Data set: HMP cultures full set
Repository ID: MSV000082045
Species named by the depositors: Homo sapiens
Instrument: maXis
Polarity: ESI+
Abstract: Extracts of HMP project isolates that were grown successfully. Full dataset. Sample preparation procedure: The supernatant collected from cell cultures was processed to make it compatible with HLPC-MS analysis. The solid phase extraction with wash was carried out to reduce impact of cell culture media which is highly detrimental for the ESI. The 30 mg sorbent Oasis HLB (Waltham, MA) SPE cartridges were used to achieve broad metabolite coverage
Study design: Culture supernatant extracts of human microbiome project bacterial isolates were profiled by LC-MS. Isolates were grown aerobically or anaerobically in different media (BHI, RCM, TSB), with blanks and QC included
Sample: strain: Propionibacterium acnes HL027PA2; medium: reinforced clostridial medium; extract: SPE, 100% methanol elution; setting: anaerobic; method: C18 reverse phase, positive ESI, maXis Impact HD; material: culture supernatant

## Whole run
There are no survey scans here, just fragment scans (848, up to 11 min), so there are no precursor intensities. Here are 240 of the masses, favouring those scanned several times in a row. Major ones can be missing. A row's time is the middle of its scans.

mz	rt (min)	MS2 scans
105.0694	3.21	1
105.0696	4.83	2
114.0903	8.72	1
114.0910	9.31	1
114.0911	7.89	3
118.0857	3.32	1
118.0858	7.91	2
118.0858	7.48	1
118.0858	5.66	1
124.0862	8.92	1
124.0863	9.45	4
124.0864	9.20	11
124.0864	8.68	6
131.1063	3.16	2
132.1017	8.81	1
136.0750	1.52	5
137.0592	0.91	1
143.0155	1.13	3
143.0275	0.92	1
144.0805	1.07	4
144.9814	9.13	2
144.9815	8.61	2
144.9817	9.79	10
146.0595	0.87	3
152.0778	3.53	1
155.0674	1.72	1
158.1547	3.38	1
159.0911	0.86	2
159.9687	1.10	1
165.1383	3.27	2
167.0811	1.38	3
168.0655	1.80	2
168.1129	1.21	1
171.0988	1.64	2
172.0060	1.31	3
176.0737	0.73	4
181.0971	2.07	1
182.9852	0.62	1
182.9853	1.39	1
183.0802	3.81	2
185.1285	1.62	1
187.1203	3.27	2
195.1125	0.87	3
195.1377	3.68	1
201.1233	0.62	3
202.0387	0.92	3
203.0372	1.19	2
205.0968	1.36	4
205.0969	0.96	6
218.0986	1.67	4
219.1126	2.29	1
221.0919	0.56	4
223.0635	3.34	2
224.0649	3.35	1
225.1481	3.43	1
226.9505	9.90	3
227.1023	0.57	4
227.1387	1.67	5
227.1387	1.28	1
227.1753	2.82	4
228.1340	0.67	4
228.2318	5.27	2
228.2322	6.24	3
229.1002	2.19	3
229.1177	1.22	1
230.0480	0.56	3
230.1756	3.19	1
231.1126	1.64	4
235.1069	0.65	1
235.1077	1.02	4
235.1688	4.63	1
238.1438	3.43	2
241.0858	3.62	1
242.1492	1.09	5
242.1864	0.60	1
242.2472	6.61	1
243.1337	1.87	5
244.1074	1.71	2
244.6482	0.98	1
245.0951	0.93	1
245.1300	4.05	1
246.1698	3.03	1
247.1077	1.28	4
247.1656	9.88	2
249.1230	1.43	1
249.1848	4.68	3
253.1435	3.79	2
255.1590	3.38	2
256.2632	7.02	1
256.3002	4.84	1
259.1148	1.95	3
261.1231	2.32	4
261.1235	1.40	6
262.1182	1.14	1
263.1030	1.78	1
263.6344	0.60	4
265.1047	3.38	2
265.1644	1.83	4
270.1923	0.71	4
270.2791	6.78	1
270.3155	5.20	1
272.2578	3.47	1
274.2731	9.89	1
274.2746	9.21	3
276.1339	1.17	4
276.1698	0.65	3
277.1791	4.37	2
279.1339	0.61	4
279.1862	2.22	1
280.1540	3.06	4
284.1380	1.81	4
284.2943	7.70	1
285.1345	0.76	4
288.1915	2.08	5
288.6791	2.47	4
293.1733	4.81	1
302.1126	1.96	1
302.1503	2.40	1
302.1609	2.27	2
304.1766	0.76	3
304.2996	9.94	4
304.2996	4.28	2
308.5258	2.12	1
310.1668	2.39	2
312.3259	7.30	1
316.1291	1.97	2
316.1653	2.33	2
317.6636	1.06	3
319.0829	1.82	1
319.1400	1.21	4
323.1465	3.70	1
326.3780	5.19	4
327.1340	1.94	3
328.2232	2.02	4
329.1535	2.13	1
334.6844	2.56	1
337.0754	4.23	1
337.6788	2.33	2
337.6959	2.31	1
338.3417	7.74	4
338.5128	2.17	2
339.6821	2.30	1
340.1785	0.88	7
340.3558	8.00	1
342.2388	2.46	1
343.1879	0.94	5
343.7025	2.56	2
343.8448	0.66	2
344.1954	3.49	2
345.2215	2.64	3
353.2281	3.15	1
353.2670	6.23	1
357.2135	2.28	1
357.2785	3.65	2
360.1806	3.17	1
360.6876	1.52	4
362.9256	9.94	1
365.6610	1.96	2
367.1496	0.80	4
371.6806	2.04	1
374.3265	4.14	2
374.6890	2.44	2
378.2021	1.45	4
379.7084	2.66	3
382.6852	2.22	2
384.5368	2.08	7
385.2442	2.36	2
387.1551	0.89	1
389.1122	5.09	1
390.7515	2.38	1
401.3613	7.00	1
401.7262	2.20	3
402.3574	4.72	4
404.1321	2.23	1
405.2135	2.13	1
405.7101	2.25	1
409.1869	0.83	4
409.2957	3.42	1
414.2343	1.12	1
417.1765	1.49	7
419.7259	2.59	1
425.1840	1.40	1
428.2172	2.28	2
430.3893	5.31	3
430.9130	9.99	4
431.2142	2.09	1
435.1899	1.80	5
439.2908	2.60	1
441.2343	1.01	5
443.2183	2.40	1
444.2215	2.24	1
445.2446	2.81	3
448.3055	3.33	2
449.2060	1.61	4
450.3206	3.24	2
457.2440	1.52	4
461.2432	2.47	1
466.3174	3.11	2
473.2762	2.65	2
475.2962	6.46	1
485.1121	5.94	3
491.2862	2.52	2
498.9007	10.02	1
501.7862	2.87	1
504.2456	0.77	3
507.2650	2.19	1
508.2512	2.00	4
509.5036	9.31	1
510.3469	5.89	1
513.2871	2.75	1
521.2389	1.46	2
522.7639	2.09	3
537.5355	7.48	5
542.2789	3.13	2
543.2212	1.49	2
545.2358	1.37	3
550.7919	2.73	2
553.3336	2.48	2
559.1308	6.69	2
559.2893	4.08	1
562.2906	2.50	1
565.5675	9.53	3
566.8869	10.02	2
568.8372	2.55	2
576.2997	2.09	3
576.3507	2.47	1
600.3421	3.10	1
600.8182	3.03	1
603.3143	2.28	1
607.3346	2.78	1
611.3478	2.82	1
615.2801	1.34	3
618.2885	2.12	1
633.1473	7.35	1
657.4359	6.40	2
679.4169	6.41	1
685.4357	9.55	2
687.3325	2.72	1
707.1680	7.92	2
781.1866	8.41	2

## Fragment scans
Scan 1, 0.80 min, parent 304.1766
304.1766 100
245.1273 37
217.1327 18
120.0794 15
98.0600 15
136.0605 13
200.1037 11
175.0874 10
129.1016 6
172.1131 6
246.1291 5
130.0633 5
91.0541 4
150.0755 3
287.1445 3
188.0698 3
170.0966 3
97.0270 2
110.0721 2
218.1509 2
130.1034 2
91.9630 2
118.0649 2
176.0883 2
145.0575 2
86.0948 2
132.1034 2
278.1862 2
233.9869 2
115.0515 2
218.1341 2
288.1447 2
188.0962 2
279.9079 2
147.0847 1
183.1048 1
Likely N=C(N)NCCCC1NC(=O)C(Cc2ccccc2)NC1=O or a close isomer (C15H21N5O2, [M+H]+). Confidence 0.75. Likely class: Carboxylic acids and derivatives.
Annotated peaks: 91.0541 C7H7+; 98.0600 C5H8NO+; 118.0649 C8H8N+; 120.0794 C8H10N+; 129.1016 C6H13N2O+; 136.0605 C5H6N5+; 170.0966 C12H12N+; 175.0874 C10H11N2O+; 188.0698 C11H10NO2+; 200.1037 C11H12N4+•; 217.1327 C13H17N2O+; 245.1273 C14H17N2O2+; 288.1447 C14H18N5O2+; 304.1766 precursor

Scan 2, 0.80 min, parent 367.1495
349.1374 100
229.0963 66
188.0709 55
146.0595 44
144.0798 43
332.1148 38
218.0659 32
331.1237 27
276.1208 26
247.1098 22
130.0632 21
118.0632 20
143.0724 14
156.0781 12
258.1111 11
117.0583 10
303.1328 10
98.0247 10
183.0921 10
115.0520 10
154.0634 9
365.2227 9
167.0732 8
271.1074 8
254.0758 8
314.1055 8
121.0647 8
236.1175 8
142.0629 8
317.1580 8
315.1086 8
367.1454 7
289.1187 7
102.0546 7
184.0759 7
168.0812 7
Likely 1-beta-D-Glucopyranosyl-L-tryptophan, NC(Cc1cn(C2OC(CO)C(O)C(O)C2O)c2ccccc12)C(=O)O or a close isomer (C17H22N2O7, [M+H]+). Confidence 0.72.
Possible structures for C17H22N2O7 [M+H]+ (probability): 1-beta-D-Glucopyranosyl-L-tryptophan, NC(Cc1cn(C2OC(CO)C(O)C(O)C2O)c2ccccc12)C(=O)O (10%); Tryptophan 2-C-mannoside, NC(Cc1c(C2OC(CO)C(O)C(O)C2O)[nH]c2ccccc12)C(=O)O (10%); something else (80%)
Annotated peaks: 102.0546 C4H8NO2+; 121.0647 C8H9O+; 143.0724 C10H9N+•; 144.0798 C10H10N+; 146.0595 C9H8NO+; 168.0812 C12H10N+; 183.0921 C12H11N2+; 184.0759 C12H10NO+; 188.0709 C11H10NO2+; 218.0659 C8H12NO6+; 229.0963 C13H13N2O2+; 258.1111 C15H16NO3+; 271.1074 C15H15N2O3+; 276.1208 C15H18NO4+; 289.1187 C15H17N2O4+; 303.1328 C16H19N2O4+; 349.1374 C17H21N2O6+; 367.1454 precursor

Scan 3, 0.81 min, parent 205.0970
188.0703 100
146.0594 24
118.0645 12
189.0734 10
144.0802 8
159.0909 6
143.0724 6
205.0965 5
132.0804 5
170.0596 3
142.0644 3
Level 2: Tryptophan | C11H12N2O2 | [M+H]+ | NC(Cc1c[nH]c2ccccc12)C(=O)O Ambiguous: O=C(O)CNCc1c[nH]c2ccccc12 fits too. Compound class: Indoles and derivatives.
Annotated peaks: 118.0645 C8H8N+; 132.0804 C9H10N+; 142.0644 C10H8N+; 144.0802 C10H10N+; 146.0594 C9H8NO+; 159.0909 C10H11N2+; 170.0596 C11H8NO+; 188.0703 C11H10NO2+; 205.0965 precursor

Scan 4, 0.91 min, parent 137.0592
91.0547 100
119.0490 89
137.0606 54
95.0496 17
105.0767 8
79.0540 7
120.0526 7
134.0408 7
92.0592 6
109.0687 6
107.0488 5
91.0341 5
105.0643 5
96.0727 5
C8H8O2, seen as [M+H]+. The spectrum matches Phenylacetic acid, c1cccc(CC(=O)O)c1 (MSI level 2). Class: Benzenoids > Benzene and substituted derivatives.
Annotated peaks: 91.0547 C7H7+ benzyl/tropylium; 95.0496 C6H7O+; 107.0488 C7H7O+; 119.0490 C8H7O+; 137.0606 precursor

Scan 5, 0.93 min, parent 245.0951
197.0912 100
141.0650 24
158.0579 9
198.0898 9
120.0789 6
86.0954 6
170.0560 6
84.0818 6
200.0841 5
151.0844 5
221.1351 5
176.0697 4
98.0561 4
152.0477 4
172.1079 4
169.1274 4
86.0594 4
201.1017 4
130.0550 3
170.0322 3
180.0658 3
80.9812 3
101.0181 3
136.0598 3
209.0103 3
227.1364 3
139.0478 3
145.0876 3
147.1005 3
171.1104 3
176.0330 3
Tentatively CSCCC1NC(=O)C2CC(O)CN2C1=O or a related isomer (C10H16N2O3S, [M+H]+). Confidence 0.55.
Annotated peaks: 86.0954 C5H12N+; 141.0650 C6H9N2O2+; 176.0697 C10H10NO2+; 197.0912 C9H13N2O3+

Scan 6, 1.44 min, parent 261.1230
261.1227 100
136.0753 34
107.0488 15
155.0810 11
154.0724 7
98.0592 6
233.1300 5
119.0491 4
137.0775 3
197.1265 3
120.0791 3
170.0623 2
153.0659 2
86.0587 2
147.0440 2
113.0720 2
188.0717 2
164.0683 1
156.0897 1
Level 3: C14H16N2O3 | [M+H]+ | cyclo(tyrosyl-prolyl) or isomer | O=C1C(Cc2ccc(O)cc2)N=C(O)C2CCCN12. Compound class: Carboxylic acids and derivatives.
Annotated peaks: 98.0592 C5H8NO+; 107.0488 C7H7O+; 119.0491 C8H7O+; 136.0753 C8H10NO+; 147.0440 C9H7O2+; 153.0659 C7H9N2O2+; 154.0724 C7H10N2O2+•; 155.0810 C7H11N2O2+; 261.1227 precursor

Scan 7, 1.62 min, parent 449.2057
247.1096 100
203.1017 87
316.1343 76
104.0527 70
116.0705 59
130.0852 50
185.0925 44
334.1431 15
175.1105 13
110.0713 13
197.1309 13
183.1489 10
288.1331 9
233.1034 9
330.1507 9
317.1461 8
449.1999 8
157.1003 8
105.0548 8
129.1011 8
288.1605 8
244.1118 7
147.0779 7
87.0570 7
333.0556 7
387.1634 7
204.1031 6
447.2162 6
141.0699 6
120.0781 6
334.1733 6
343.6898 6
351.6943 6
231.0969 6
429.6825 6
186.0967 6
Likely CSCCC(NC(=O)C(NC(=O)C(N)C(C)O)C(C)O)C(=O)N1CCCC1C(=O)O or a close isomer (C18H32N4O7S, [M+H]+). Confidence 0.75. Likely class: Carboxylic acids and derivatives.
Annotated peaks: 104.0527 C4H10NS+; 110.0713 C5H8N3+; 116.0705 C5H10NO2+; 129.1011 C6H13N2O+; 130.0852 C6H12NO2+; 141.0699 C11H9+; 157.1003 C12H13+; 175.1105 C12H15O+; 183.1489 C10H19N2O+; 185.0925 C8H13N2O3+; 197.1309 C15H17+; 203.1017 C8H15N2O4+; 231.0969 C9H15N2O5+; 233.1034 C11H13N4O2+; 247.1096 C10H19N2O3S+; 288.1331 C15H18N3O3+; 334.1431 C13H24N3O5S+; 334.1733 C17H24N3O4+; 449.1999 precursor

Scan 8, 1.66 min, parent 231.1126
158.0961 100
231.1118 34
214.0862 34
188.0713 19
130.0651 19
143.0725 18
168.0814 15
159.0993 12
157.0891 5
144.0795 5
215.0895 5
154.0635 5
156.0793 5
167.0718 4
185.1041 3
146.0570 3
C13H14N2O2, seen as [M+H]+. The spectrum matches Tetrahydroharman-3-carboxylic acid, OC(=O)C1Cc2c([nH]c3ccccc23)C(C)N1 (MSI level 2). (Harmala alkaloids).
Annotated peaks: 130.0651 C9H8N+ indolylmethyl (quinolinium); 143.0725 C10H9N+•; 144.0795 C10H10N+; 154.0635 C11H8N+; 156.0793 C11H10N+; 158.0961 C11H12N+; 168.0814 C12H10N+; 188.0713 C11H10NO2+; 214.0862 C13H12NO2+; 231.1118 precursor

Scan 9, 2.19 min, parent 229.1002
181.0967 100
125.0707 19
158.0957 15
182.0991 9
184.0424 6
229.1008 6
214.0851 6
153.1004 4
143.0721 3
Tentatively cyclo(methionylpropyl), CSCCC1NC(=O)C2CCCN2C1=O or a related isomer (C10H16N2O2S, [M+H]+). Confidence 0.64. Likely class: Carboxylic acids and derivatives.
Annotated peaks: 125.0707 C6H9N2O+; 181.0967 C9H13N2O2+; 184.0424 C8H10NO2S+; 229.1008 precursor

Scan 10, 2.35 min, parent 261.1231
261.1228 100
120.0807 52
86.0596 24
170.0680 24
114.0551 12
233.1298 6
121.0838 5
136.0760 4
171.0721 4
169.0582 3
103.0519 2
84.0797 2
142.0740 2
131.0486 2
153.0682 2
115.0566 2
Tentative: cyclo(Phe-4-Hyp) (C14H16N2O3, [M+H]+), c1cccc(CC2NC(=O)C3CC(O)CN3C2=O)c1, or a close isomer. (Organic acids and derivatives / Carboxylic acids and derivatives).
Annotated peaks: 114.0551 C5H8NO2+; 120.0807 C8H10N+; 131.0486 C9H7O+; 170.0680 C7H10N2O3+•; 261.1228 precursor

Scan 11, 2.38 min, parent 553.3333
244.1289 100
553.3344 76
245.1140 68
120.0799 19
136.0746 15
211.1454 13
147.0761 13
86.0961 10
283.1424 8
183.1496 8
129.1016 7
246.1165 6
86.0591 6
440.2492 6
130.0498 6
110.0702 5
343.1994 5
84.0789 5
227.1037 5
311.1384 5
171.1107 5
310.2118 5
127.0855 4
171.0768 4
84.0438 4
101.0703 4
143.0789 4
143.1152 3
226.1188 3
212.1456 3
Tentatively CC(C)CC(N)C(=O)N1CCCC1C(=O)NC(C(=O)N1CCCC1C(=O)NC(CCC(N)=O)C(=O)O)C(C)C or a related isomer (C26H44N6O7, [M+H]+). Confidence 0.56.
Annotated peaks: 86.0591 C4H8NO+; 86.0961 C5H12N+; 110.0702 C5H8N3+; 120.0799 C8H10N+; 127.0855 C6H11N2O+; 129.1016 C6H13N2O+; 130.0498 C5H8NO3+; 136.0746 C8H10NO+; 147.0761 C5H11N2O3+; 183.1496 C10H19N2O+; 244.1289 C10H18N3O4+; 283.1424 C17H19N2O2+; 310.2118 C16H28N3O3+; 343.1994 C20H27N2O3+; 440.2492 C20H34N5O6+; 553.3344 precursor

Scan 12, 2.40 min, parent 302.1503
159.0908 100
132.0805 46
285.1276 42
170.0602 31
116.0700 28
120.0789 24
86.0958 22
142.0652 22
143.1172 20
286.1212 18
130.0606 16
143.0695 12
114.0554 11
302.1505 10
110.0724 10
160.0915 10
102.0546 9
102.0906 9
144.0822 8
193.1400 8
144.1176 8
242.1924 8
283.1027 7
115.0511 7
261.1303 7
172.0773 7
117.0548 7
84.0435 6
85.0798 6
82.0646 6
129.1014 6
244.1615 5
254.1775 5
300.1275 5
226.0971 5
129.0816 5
Likely trp-pro, NC(Cc1c[nH]c2ccccc12)C(=O)N1CCCC1C(=O)O or a close isomer (C16H19N3O3, [M+H]+). Confidence 0.83. Likely class: Carboxylic acids and derivatives.
Annotated peaks: 82.0646 C5H8N+; 84.0435 C4H6NO+; 86.0958 C5H12N+; 102.0546 C4H8NO2+; 102.0906 C5H12NO+; 114.0554 C5H8NO2+; 115.0511 C4H7N2O2+; 116.0700 C5H10NO2+; 117.0548 C5H9O3+; 129.1014 C6H13N2O+; 130.0606 C4H8N3O2+; 132.0805 C9H10N+; 142.0652 C10H8N+; 143.0695 C7H11O3+; 143.1172 C7H15N2O+; 159.0908 C10H11N2+; 170.0602 C11H8NO+; 226.0971 C13H12N3O+; 302.1505 precursor

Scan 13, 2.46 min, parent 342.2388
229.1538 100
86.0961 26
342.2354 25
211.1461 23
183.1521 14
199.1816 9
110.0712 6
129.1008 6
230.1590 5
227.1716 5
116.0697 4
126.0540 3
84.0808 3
[M+H]+ of C17H31N3O4: diprotin A, CCC(C)C(N)C(=O)N1CCCC1C(=O)NC(C(=O)O)C(C)CC, or an isomer much like it. Confidence 0.94. Likely class: Carboxylic acids and derivatives.
Possible structures for C17H31N3O4 [M+H]+ (probability): diprotin A, CCC(C)C(N)C(=O)N1CCCC1C(=O)NC(C(=O)O)C(C)CC (19%); Leu-Pro-Ile, CCC(C)C(NC(=O)C1CCCN1C(=O)C(N)CC(C)C)C(=O)O (7%); Ile-Pro-Leu, CCC(C)C(N)C(=O)N1CCCC1C(=O)NC(CC(C)C)C(=O)O (6%); Leu-Pro-Leu, CC(C)CC(N)C(=O)N1CCCC1C(=O)NC(CC(C)C)C(=O)O (5%); something else (63%)
Annotated peaks: 86.0961 C5H12N+; 110.0712 C5H8N3+; 129.1008 C6H13N2O+; 211.1461 C16H19+; 229.1538 C11H21N2O3+; 342.2354 precursor

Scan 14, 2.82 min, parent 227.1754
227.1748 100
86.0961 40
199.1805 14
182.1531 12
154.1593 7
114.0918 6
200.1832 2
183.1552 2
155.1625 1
Tentatively Cyclo(L-leucyl-leucyl), CC(C)CC1NC(=O)C(CC(C)C)NC1=O or a related isomer (C12H22N2O2, [M+H]+). Confidence 0.51. Likely class: Carboxylic acids and derivatives.
Annotated peaks: 86.0961 C5H12N+; 114.0918 C6H12NO+; 154.1593 C10H20N+; 182.1531 C11H20NO+; 199.1805 C11H23N2O+; 227.1748 precursor

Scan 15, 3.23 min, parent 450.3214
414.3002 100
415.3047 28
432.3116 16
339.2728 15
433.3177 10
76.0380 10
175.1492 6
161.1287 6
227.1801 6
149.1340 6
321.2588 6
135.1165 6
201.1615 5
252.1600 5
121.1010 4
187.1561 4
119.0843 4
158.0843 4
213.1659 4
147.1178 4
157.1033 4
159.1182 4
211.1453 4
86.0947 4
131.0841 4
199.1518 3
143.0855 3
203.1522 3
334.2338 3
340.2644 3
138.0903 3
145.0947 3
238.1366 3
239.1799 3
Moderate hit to Glycoursodeoxycholic acid, CC(CCC(=O)NCC(=O)O)C1CCC2C3C(O)CC4CC(O)CCC4(C)C3CCC12C; C26H43NO5 as [M+H]+. The formula is firmer than the structure. The spectrum does not separate it from glycodeoxycholic acid (CC(CCC(=O)NCC(=O)O)C1CCC2C3CCC4CC(O)CCC4(C)C3CC(O)C12C). (Lipids and lipid-like molecules / Steroids and steroid derivatives).
Annotated peaks: 121.1010 C9H13+; 135.1165 C10H15+; 239.1799 C18H23+; 252.1600 C14H22NO3+; 321.2588 C24H33+; 414.3002 C26H40NO3+; 432.3116 C26H42NO4+; 433.3177 C26H43NO4+•

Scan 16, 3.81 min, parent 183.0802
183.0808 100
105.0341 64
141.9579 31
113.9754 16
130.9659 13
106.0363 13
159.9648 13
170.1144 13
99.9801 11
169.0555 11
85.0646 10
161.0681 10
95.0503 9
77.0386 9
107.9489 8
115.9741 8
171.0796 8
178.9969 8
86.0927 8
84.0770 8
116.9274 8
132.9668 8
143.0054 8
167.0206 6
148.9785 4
Tentatively Benzophenone, O=C(c1ccccc1)c1ccccc1 or a related isomer (C13H10O, [M+H]+).

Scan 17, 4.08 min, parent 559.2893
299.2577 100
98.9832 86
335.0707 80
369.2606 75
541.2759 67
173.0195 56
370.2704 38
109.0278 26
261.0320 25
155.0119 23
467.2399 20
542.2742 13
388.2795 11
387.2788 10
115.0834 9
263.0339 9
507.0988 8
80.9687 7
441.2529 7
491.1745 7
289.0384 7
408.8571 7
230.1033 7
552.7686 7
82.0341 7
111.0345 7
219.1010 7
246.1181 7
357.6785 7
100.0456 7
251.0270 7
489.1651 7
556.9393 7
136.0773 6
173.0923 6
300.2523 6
Likely the lipid LPI 15:0 (C24H47O12P, [M+H]+). Confidence 0.74.
Annotated peaks: 98.9832 H4O4P+; 109.0278 C6H5O2+; 173.0195 C3H10O6P+; 219.1010 C13H15O3+; 299.2577 C18H35O3+; 335.0707 C9H20O11P+; 369.2606 C21H37O5+; 467.2399 C21H40O9P+; 541.2759 C24H46O11P+

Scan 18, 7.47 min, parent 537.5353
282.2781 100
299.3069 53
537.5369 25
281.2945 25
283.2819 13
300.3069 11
Tentatively N-[2-(hexadecanoylamino)ethyl]hexadecanamide, CCCCCCCCCCCCCCCC(=O)NCCNC(=O)CCCCCCCCCCCCCCC or a related isomer (C34H68N2O2, [M+H]+). Confidence 0.67. Likely class: Fatty Acyls.
Annotated peaks: 281.2945 C18H37N2+; 282.2781 C18H36NO+; 299.3069 C18H39N2O+; 537.5369 precursor

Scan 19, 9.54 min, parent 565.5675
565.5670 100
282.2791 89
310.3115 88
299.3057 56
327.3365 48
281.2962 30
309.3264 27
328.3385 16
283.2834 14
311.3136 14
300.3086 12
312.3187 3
Likely N-[2-(hexadecanoylamino)ethyl]octadecanamide, CCCCCCCCCCCCCCCCCC(=O)NCCNC(=O)CCCCCCCCCCCCCCC or a close isomer (C36H72N2O2, [M+H]+). Confidence 0.73. Likely class: Fatty Acyls.
Annotated peaks: 281.2962 C18H37N2+; 282.2791 C18H36NO+; 299.3057 C18H39N2O+; 309.3264 C20H41N2+; 310.3115 C20H40NO+; 327.3365 C20H43N2O+; 565.5670 precursor

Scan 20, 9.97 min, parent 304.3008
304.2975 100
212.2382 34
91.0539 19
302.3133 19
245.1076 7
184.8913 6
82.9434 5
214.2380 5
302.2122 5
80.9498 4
[M]+ of C21H38N: Benzododecinium, CCCCCCCCCCCC[N+](C)(C)Cc1ccccc1, or an isomer much like it. Confidence 0.92.
Annotated peaks: 91.0539 C7H7+; 212.2382 C14H30N+; 304.2975 precursor

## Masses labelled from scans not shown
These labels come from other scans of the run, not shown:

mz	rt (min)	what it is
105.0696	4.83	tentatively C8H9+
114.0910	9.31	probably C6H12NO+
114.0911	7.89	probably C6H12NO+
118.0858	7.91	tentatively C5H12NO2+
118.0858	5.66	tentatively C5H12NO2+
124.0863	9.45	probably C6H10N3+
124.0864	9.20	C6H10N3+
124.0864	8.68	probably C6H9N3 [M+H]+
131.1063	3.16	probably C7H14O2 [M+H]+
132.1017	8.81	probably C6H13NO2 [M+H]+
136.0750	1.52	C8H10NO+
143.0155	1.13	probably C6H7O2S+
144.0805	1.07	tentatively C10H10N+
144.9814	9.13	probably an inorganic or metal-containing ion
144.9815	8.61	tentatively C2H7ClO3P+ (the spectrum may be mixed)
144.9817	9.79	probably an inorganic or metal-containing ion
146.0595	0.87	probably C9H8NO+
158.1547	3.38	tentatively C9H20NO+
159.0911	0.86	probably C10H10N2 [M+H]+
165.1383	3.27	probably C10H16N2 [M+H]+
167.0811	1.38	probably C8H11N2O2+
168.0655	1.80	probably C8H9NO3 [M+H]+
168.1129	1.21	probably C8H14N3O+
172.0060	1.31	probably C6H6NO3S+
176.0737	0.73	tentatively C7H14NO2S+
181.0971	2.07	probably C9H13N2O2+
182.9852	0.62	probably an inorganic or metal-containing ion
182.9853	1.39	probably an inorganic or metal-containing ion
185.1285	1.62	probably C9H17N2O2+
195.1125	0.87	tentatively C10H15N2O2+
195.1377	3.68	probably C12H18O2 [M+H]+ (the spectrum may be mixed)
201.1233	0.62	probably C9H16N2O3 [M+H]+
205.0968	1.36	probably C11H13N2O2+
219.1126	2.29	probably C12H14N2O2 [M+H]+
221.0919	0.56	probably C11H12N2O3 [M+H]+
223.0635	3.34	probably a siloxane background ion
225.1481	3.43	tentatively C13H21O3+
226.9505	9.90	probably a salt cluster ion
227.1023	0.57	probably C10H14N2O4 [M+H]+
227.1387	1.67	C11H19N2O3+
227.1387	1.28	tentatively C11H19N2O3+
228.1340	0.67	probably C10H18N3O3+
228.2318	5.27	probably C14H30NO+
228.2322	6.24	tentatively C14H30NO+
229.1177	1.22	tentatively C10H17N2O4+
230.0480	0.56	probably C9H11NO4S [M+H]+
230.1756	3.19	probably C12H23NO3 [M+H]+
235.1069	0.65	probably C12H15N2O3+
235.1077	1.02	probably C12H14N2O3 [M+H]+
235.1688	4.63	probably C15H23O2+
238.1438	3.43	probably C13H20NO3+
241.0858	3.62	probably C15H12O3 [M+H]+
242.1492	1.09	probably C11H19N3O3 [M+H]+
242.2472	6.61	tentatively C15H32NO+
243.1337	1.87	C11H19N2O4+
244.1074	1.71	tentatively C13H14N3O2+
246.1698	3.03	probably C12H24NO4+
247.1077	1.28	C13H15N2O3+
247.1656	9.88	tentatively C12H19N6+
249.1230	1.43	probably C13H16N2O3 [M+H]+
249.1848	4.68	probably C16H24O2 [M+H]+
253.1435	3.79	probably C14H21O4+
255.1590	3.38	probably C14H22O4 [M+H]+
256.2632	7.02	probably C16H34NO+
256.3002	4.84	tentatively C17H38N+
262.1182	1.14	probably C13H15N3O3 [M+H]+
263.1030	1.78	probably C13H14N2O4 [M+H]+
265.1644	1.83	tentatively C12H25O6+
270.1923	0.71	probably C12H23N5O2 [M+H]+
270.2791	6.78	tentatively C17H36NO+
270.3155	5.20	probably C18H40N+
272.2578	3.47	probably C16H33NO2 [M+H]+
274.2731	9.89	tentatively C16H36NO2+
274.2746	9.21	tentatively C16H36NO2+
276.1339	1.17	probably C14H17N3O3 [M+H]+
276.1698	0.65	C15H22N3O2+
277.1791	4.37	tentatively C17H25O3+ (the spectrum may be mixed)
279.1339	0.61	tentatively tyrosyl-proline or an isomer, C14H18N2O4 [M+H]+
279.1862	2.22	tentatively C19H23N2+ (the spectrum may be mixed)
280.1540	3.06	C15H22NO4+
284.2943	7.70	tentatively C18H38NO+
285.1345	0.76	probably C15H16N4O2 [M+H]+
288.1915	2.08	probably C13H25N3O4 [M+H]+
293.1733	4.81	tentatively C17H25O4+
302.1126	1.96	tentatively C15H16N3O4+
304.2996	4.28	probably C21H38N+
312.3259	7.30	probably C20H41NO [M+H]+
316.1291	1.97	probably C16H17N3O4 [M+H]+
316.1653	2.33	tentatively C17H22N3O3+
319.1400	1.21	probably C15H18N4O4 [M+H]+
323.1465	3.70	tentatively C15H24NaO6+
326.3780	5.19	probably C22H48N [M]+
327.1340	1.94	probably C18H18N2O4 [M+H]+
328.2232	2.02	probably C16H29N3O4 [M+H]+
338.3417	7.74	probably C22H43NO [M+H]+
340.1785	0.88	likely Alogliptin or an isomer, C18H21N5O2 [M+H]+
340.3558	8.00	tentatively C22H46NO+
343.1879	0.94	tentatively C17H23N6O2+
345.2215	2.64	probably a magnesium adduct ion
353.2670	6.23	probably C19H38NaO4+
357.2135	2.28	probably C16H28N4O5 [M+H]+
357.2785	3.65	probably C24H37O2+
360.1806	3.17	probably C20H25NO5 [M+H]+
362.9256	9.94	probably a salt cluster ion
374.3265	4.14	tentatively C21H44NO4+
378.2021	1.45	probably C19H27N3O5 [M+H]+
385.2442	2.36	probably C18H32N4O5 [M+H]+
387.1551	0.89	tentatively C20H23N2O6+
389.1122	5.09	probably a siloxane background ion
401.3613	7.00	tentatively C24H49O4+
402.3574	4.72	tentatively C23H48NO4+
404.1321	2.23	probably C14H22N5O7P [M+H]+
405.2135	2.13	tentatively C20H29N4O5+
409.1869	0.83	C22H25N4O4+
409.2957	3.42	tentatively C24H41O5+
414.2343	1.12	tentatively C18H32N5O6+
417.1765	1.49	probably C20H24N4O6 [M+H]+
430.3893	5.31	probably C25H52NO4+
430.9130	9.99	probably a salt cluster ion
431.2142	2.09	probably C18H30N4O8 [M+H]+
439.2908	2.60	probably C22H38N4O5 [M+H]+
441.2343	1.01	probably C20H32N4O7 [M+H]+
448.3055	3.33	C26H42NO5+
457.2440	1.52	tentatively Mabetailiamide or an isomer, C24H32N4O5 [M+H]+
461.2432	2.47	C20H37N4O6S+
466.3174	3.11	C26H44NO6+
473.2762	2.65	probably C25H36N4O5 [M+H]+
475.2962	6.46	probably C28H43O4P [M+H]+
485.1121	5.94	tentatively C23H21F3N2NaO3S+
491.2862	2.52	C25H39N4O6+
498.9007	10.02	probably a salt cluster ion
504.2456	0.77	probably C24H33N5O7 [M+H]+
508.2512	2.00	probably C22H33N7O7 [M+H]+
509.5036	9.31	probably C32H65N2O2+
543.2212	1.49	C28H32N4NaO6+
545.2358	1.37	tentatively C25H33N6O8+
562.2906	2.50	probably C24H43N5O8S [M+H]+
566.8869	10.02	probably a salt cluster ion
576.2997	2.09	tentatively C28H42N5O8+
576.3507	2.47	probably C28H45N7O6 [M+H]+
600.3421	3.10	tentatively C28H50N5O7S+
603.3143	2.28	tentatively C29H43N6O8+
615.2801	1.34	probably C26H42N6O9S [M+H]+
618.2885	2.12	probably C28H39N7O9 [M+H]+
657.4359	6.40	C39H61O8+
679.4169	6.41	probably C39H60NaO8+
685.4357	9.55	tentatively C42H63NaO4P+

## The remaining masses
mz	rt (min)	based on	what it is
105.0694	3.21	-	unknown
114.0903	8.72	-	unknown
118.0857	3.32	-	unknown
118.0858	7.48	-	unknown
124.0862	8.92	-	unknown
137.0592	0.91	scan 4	putatively Phenylacetic acid, C8H8O2 [M+H]+
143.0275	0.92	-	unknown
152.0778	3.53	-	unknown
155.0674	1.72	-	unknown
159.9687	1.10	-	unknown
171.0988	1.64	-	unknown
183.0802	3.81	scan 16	tentatively Benzophenone or an isomer, C13H10O [M+H]+, usually a lab contaminant
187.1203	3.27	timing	probably [M+Na]+ of the molecule that gives 165.1383 (C10H16N2)
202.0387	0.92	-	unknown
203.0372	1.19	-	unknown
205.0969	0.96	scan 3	putatively Tryptophan or an isomer, C11H12N2O2 [M+H]+
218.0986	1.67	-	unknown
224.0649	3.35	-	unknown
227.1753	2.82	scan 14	tentatively Cyclo(L-leucyl-leucyl) or an isomer, C12H22N2O2 [M+H]+
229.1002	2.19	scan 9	tentatively cyclo(methionylpropyl) or an isomer, C10H16N2O2S [M+H]+
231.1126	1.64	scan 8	putatively Tetrahydroharman-3-carboxylic acid, C13H14N2O2 [M+H]+
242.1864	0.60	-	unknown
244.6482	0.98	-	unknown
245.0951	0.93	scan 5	tentatively CSCCC1NC(=O)C2CC(O)CN2C1=O or an isomer, C10H16N2O3S [M+H]+
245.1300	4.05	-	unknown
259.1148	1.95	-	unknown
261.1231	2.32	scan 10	tentatively cyclo(Phe-4-Hyp) or an isomer, C14H16N2O3 [M+H]+
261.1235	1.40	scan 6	tentatively cyclo(tyrosyl-prolyl) or an isomer, C14H16N2O3 [M+H]+
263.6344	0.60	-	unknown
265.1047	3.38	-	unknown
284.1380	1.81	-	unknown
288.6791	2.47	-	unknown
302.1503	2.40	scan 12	likely trp-pro or an isomer, C16H19N3O3 [M+H]+
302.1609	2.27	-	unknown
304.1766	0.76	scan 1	likely N=C(N)NCCCC1NC(=O)C(Cc2ccccc2)NC1=O or an isomer, C15H21N5O2 [M+H]+
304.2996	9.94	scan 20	Benzododecinium or an isomer, C21H38N [M]+, usually a lab contaminant
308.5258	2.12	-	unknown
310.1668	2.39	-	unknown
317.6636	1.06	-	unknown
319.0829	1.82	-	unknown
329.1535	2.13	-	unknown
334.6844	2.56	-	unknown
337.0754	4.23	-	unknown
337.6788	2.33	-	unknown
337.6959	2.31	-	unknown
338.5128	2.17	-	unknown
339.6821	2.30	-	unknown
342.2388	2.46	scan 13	diprotin A or an isomer, C17H31N3O4 [M+H]+
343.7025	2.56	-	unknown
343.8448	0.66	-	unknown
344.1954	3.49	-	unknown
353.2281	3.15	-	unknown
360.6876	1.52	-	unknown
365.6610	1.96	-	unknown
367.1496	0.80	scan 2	likely 1-beta-D-Glucopyranosyl-L-tryptophan or an isomer, C17H22N2O7 [M+H]+
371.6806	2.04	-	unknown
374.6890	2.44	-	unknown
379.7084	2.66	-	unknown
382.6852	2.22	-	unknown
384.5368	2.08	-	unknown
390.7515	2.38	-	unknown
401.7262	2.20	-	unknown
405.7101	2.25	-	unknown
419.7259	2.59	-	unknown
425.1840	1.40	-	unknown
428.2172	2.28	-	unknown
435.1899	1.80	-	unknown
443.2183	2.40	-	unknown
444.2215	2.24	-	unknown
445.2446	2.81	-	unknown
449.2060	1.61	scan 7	likely CSCCC(NC(=O)C(NC(=O)C(N)C(C)O)C(C)O)C(=O)N1CCCC1C(=O)O or an isomer, C18H32N4O7S [M+H]+
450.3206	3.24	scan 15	tentatively Glycoursodeoxycholic acid or an isomer, C26H43NO5 [M+H]+
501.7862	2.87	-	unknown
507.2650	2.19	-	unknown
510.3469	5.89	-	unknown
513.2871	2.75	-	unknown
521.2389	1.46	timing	probably [2M+H]+ of the molecule that gives 261.1235 (tentatively cyclo(tyrosyl-prolyl) or an isomer)
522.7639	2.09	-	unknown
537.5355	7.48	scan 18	tentatively N-[2-(hexadecanoylamino)ethyl]hexadecanamide or an isomer, C34H68N2O2 [M+H]+, usually a lab contaminant
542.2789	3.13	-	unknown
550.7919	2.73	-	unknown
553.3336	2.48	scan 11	tentatively CC(C)CC(N)C(=O)N1CCCC1C(=O)NC(C(=O)N1CCCC1C(=O)NC(CCC(N)=O)C(=O)O)C(C)C or an isomer, C26H44N6O7 [M+H]+
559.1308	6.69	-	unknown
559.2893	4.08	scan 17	likely LPI 15:0, C24H47O12P [M+H]+
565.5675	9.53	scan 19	likely N-[2-(hexadecanoylamino)ethyl]octadecanamide or an isomer, C36H72N2O2 [M+H]+, usually a lab contaminant
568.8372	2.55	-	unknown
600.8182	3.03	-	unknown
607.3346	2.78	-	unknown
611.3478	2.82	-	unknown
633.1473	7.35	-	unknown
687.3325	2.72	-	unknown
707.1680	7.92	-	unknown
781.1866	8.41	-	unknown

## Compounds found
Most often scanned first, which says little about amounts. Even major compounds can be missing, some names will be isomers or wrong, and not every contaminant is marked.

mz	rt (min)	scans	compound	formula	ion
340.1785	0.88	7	likely Alogliptin or an isomer	C18H21N5O2	[M+H]+
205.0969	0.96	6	putatively Tryptophan or an isomer	C11H12N2O2	[M+H]+
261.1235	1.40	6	tentatively cyclo(tyrosyl-prolyl) or an isomer	C14H16N2O3	[M+H]+
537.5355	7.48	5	tentatively N-[2-(hexadecanoylamino)ethyl]hexadecanamide or an isomer, usually a lab contaminant	C34H68N2O2	[M+H]+
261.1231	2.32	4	tentatively cyclo(Phe-4-Hyp) or an isomer	C14H16N2O3	[M+H]+
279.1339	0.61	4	tentatively tyrosyl-proline or an isomer	C14H18N2O4	[M+H]+
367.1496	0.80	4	likely 1-beta-D-Glucopyranosyl-L-tryptophan or an isomer	C17H22N2O7	[M+H]+
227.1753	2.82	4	tentatively Cyclo(L-leucyl-leucyl) or an isomer	C12H22N2O2	[M+H]+
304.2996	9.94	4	Benzododecinium or an isomer, usually a lab contaminant	C21H38N	[M]+
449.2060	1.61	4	likely CSCCC(NC(=O)C(NC(=O)C(N)C(C)O)C(C)O)C(=O)N1CCCC1C(=O)O or an isomer	C18H32N4O7S	[M+H]+
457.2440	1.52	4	tentatively Mabetailiamide or an isomer	C24H32N4O5	[M+H]+
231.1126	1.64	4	putatively Tetrahydroharman-3-carboxylic acid	C13H14N2O2	[M+H]+
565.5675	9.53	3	likely N-[2-(hexadecanoylamino)ethyl]octadecanamide or an isomer, usually a lab contaminant	C36H72N2O2	[M+H]+
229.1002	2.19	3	tentatively cyclo(methionylpropyl) or an isomer	C10H16N2O2S	[M+H]+
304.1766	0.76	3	likely N=C(N)NCCCC1NC(=O)C(Cc2ccccc2)NC1=O or an isomer	C15H21N5O2	[M+H]+
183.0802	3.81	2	tentatively Benzophenone or an isomer, usually a lab contaminant	C13H10O	[M+H]+
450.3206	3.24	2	tentatively Glycoursodeoxycholic acid or an isomer	C26H43NO5	[M+H]+
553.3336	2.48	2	tentatively CC(C)CC(N)C(=O)N1CCCC1C(=O)NC(C(=O)N1CCCC1C(=O)NC(CCC(N)=O)C(=O)O)C(C)C or an isomer	C26H44N6O7	[M+H]+
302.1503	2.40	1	likely trp-pro or an isomer	C16H19N3O3	[M+H]+
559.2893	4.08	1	likely LPI 15:0	C24H47O12P	[M+H]+
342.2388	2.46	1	diprotin A or an isomer	C17H31N3O4	[M+H]+
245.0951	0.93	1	tentatively CSCCC1NC(=O)C2CC(O)CN2C1=O or an isomer	C10H16N2O3S	[M+H]+
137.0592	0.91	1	putatively Phenylacetic acid	C8H8O2	[M+H]+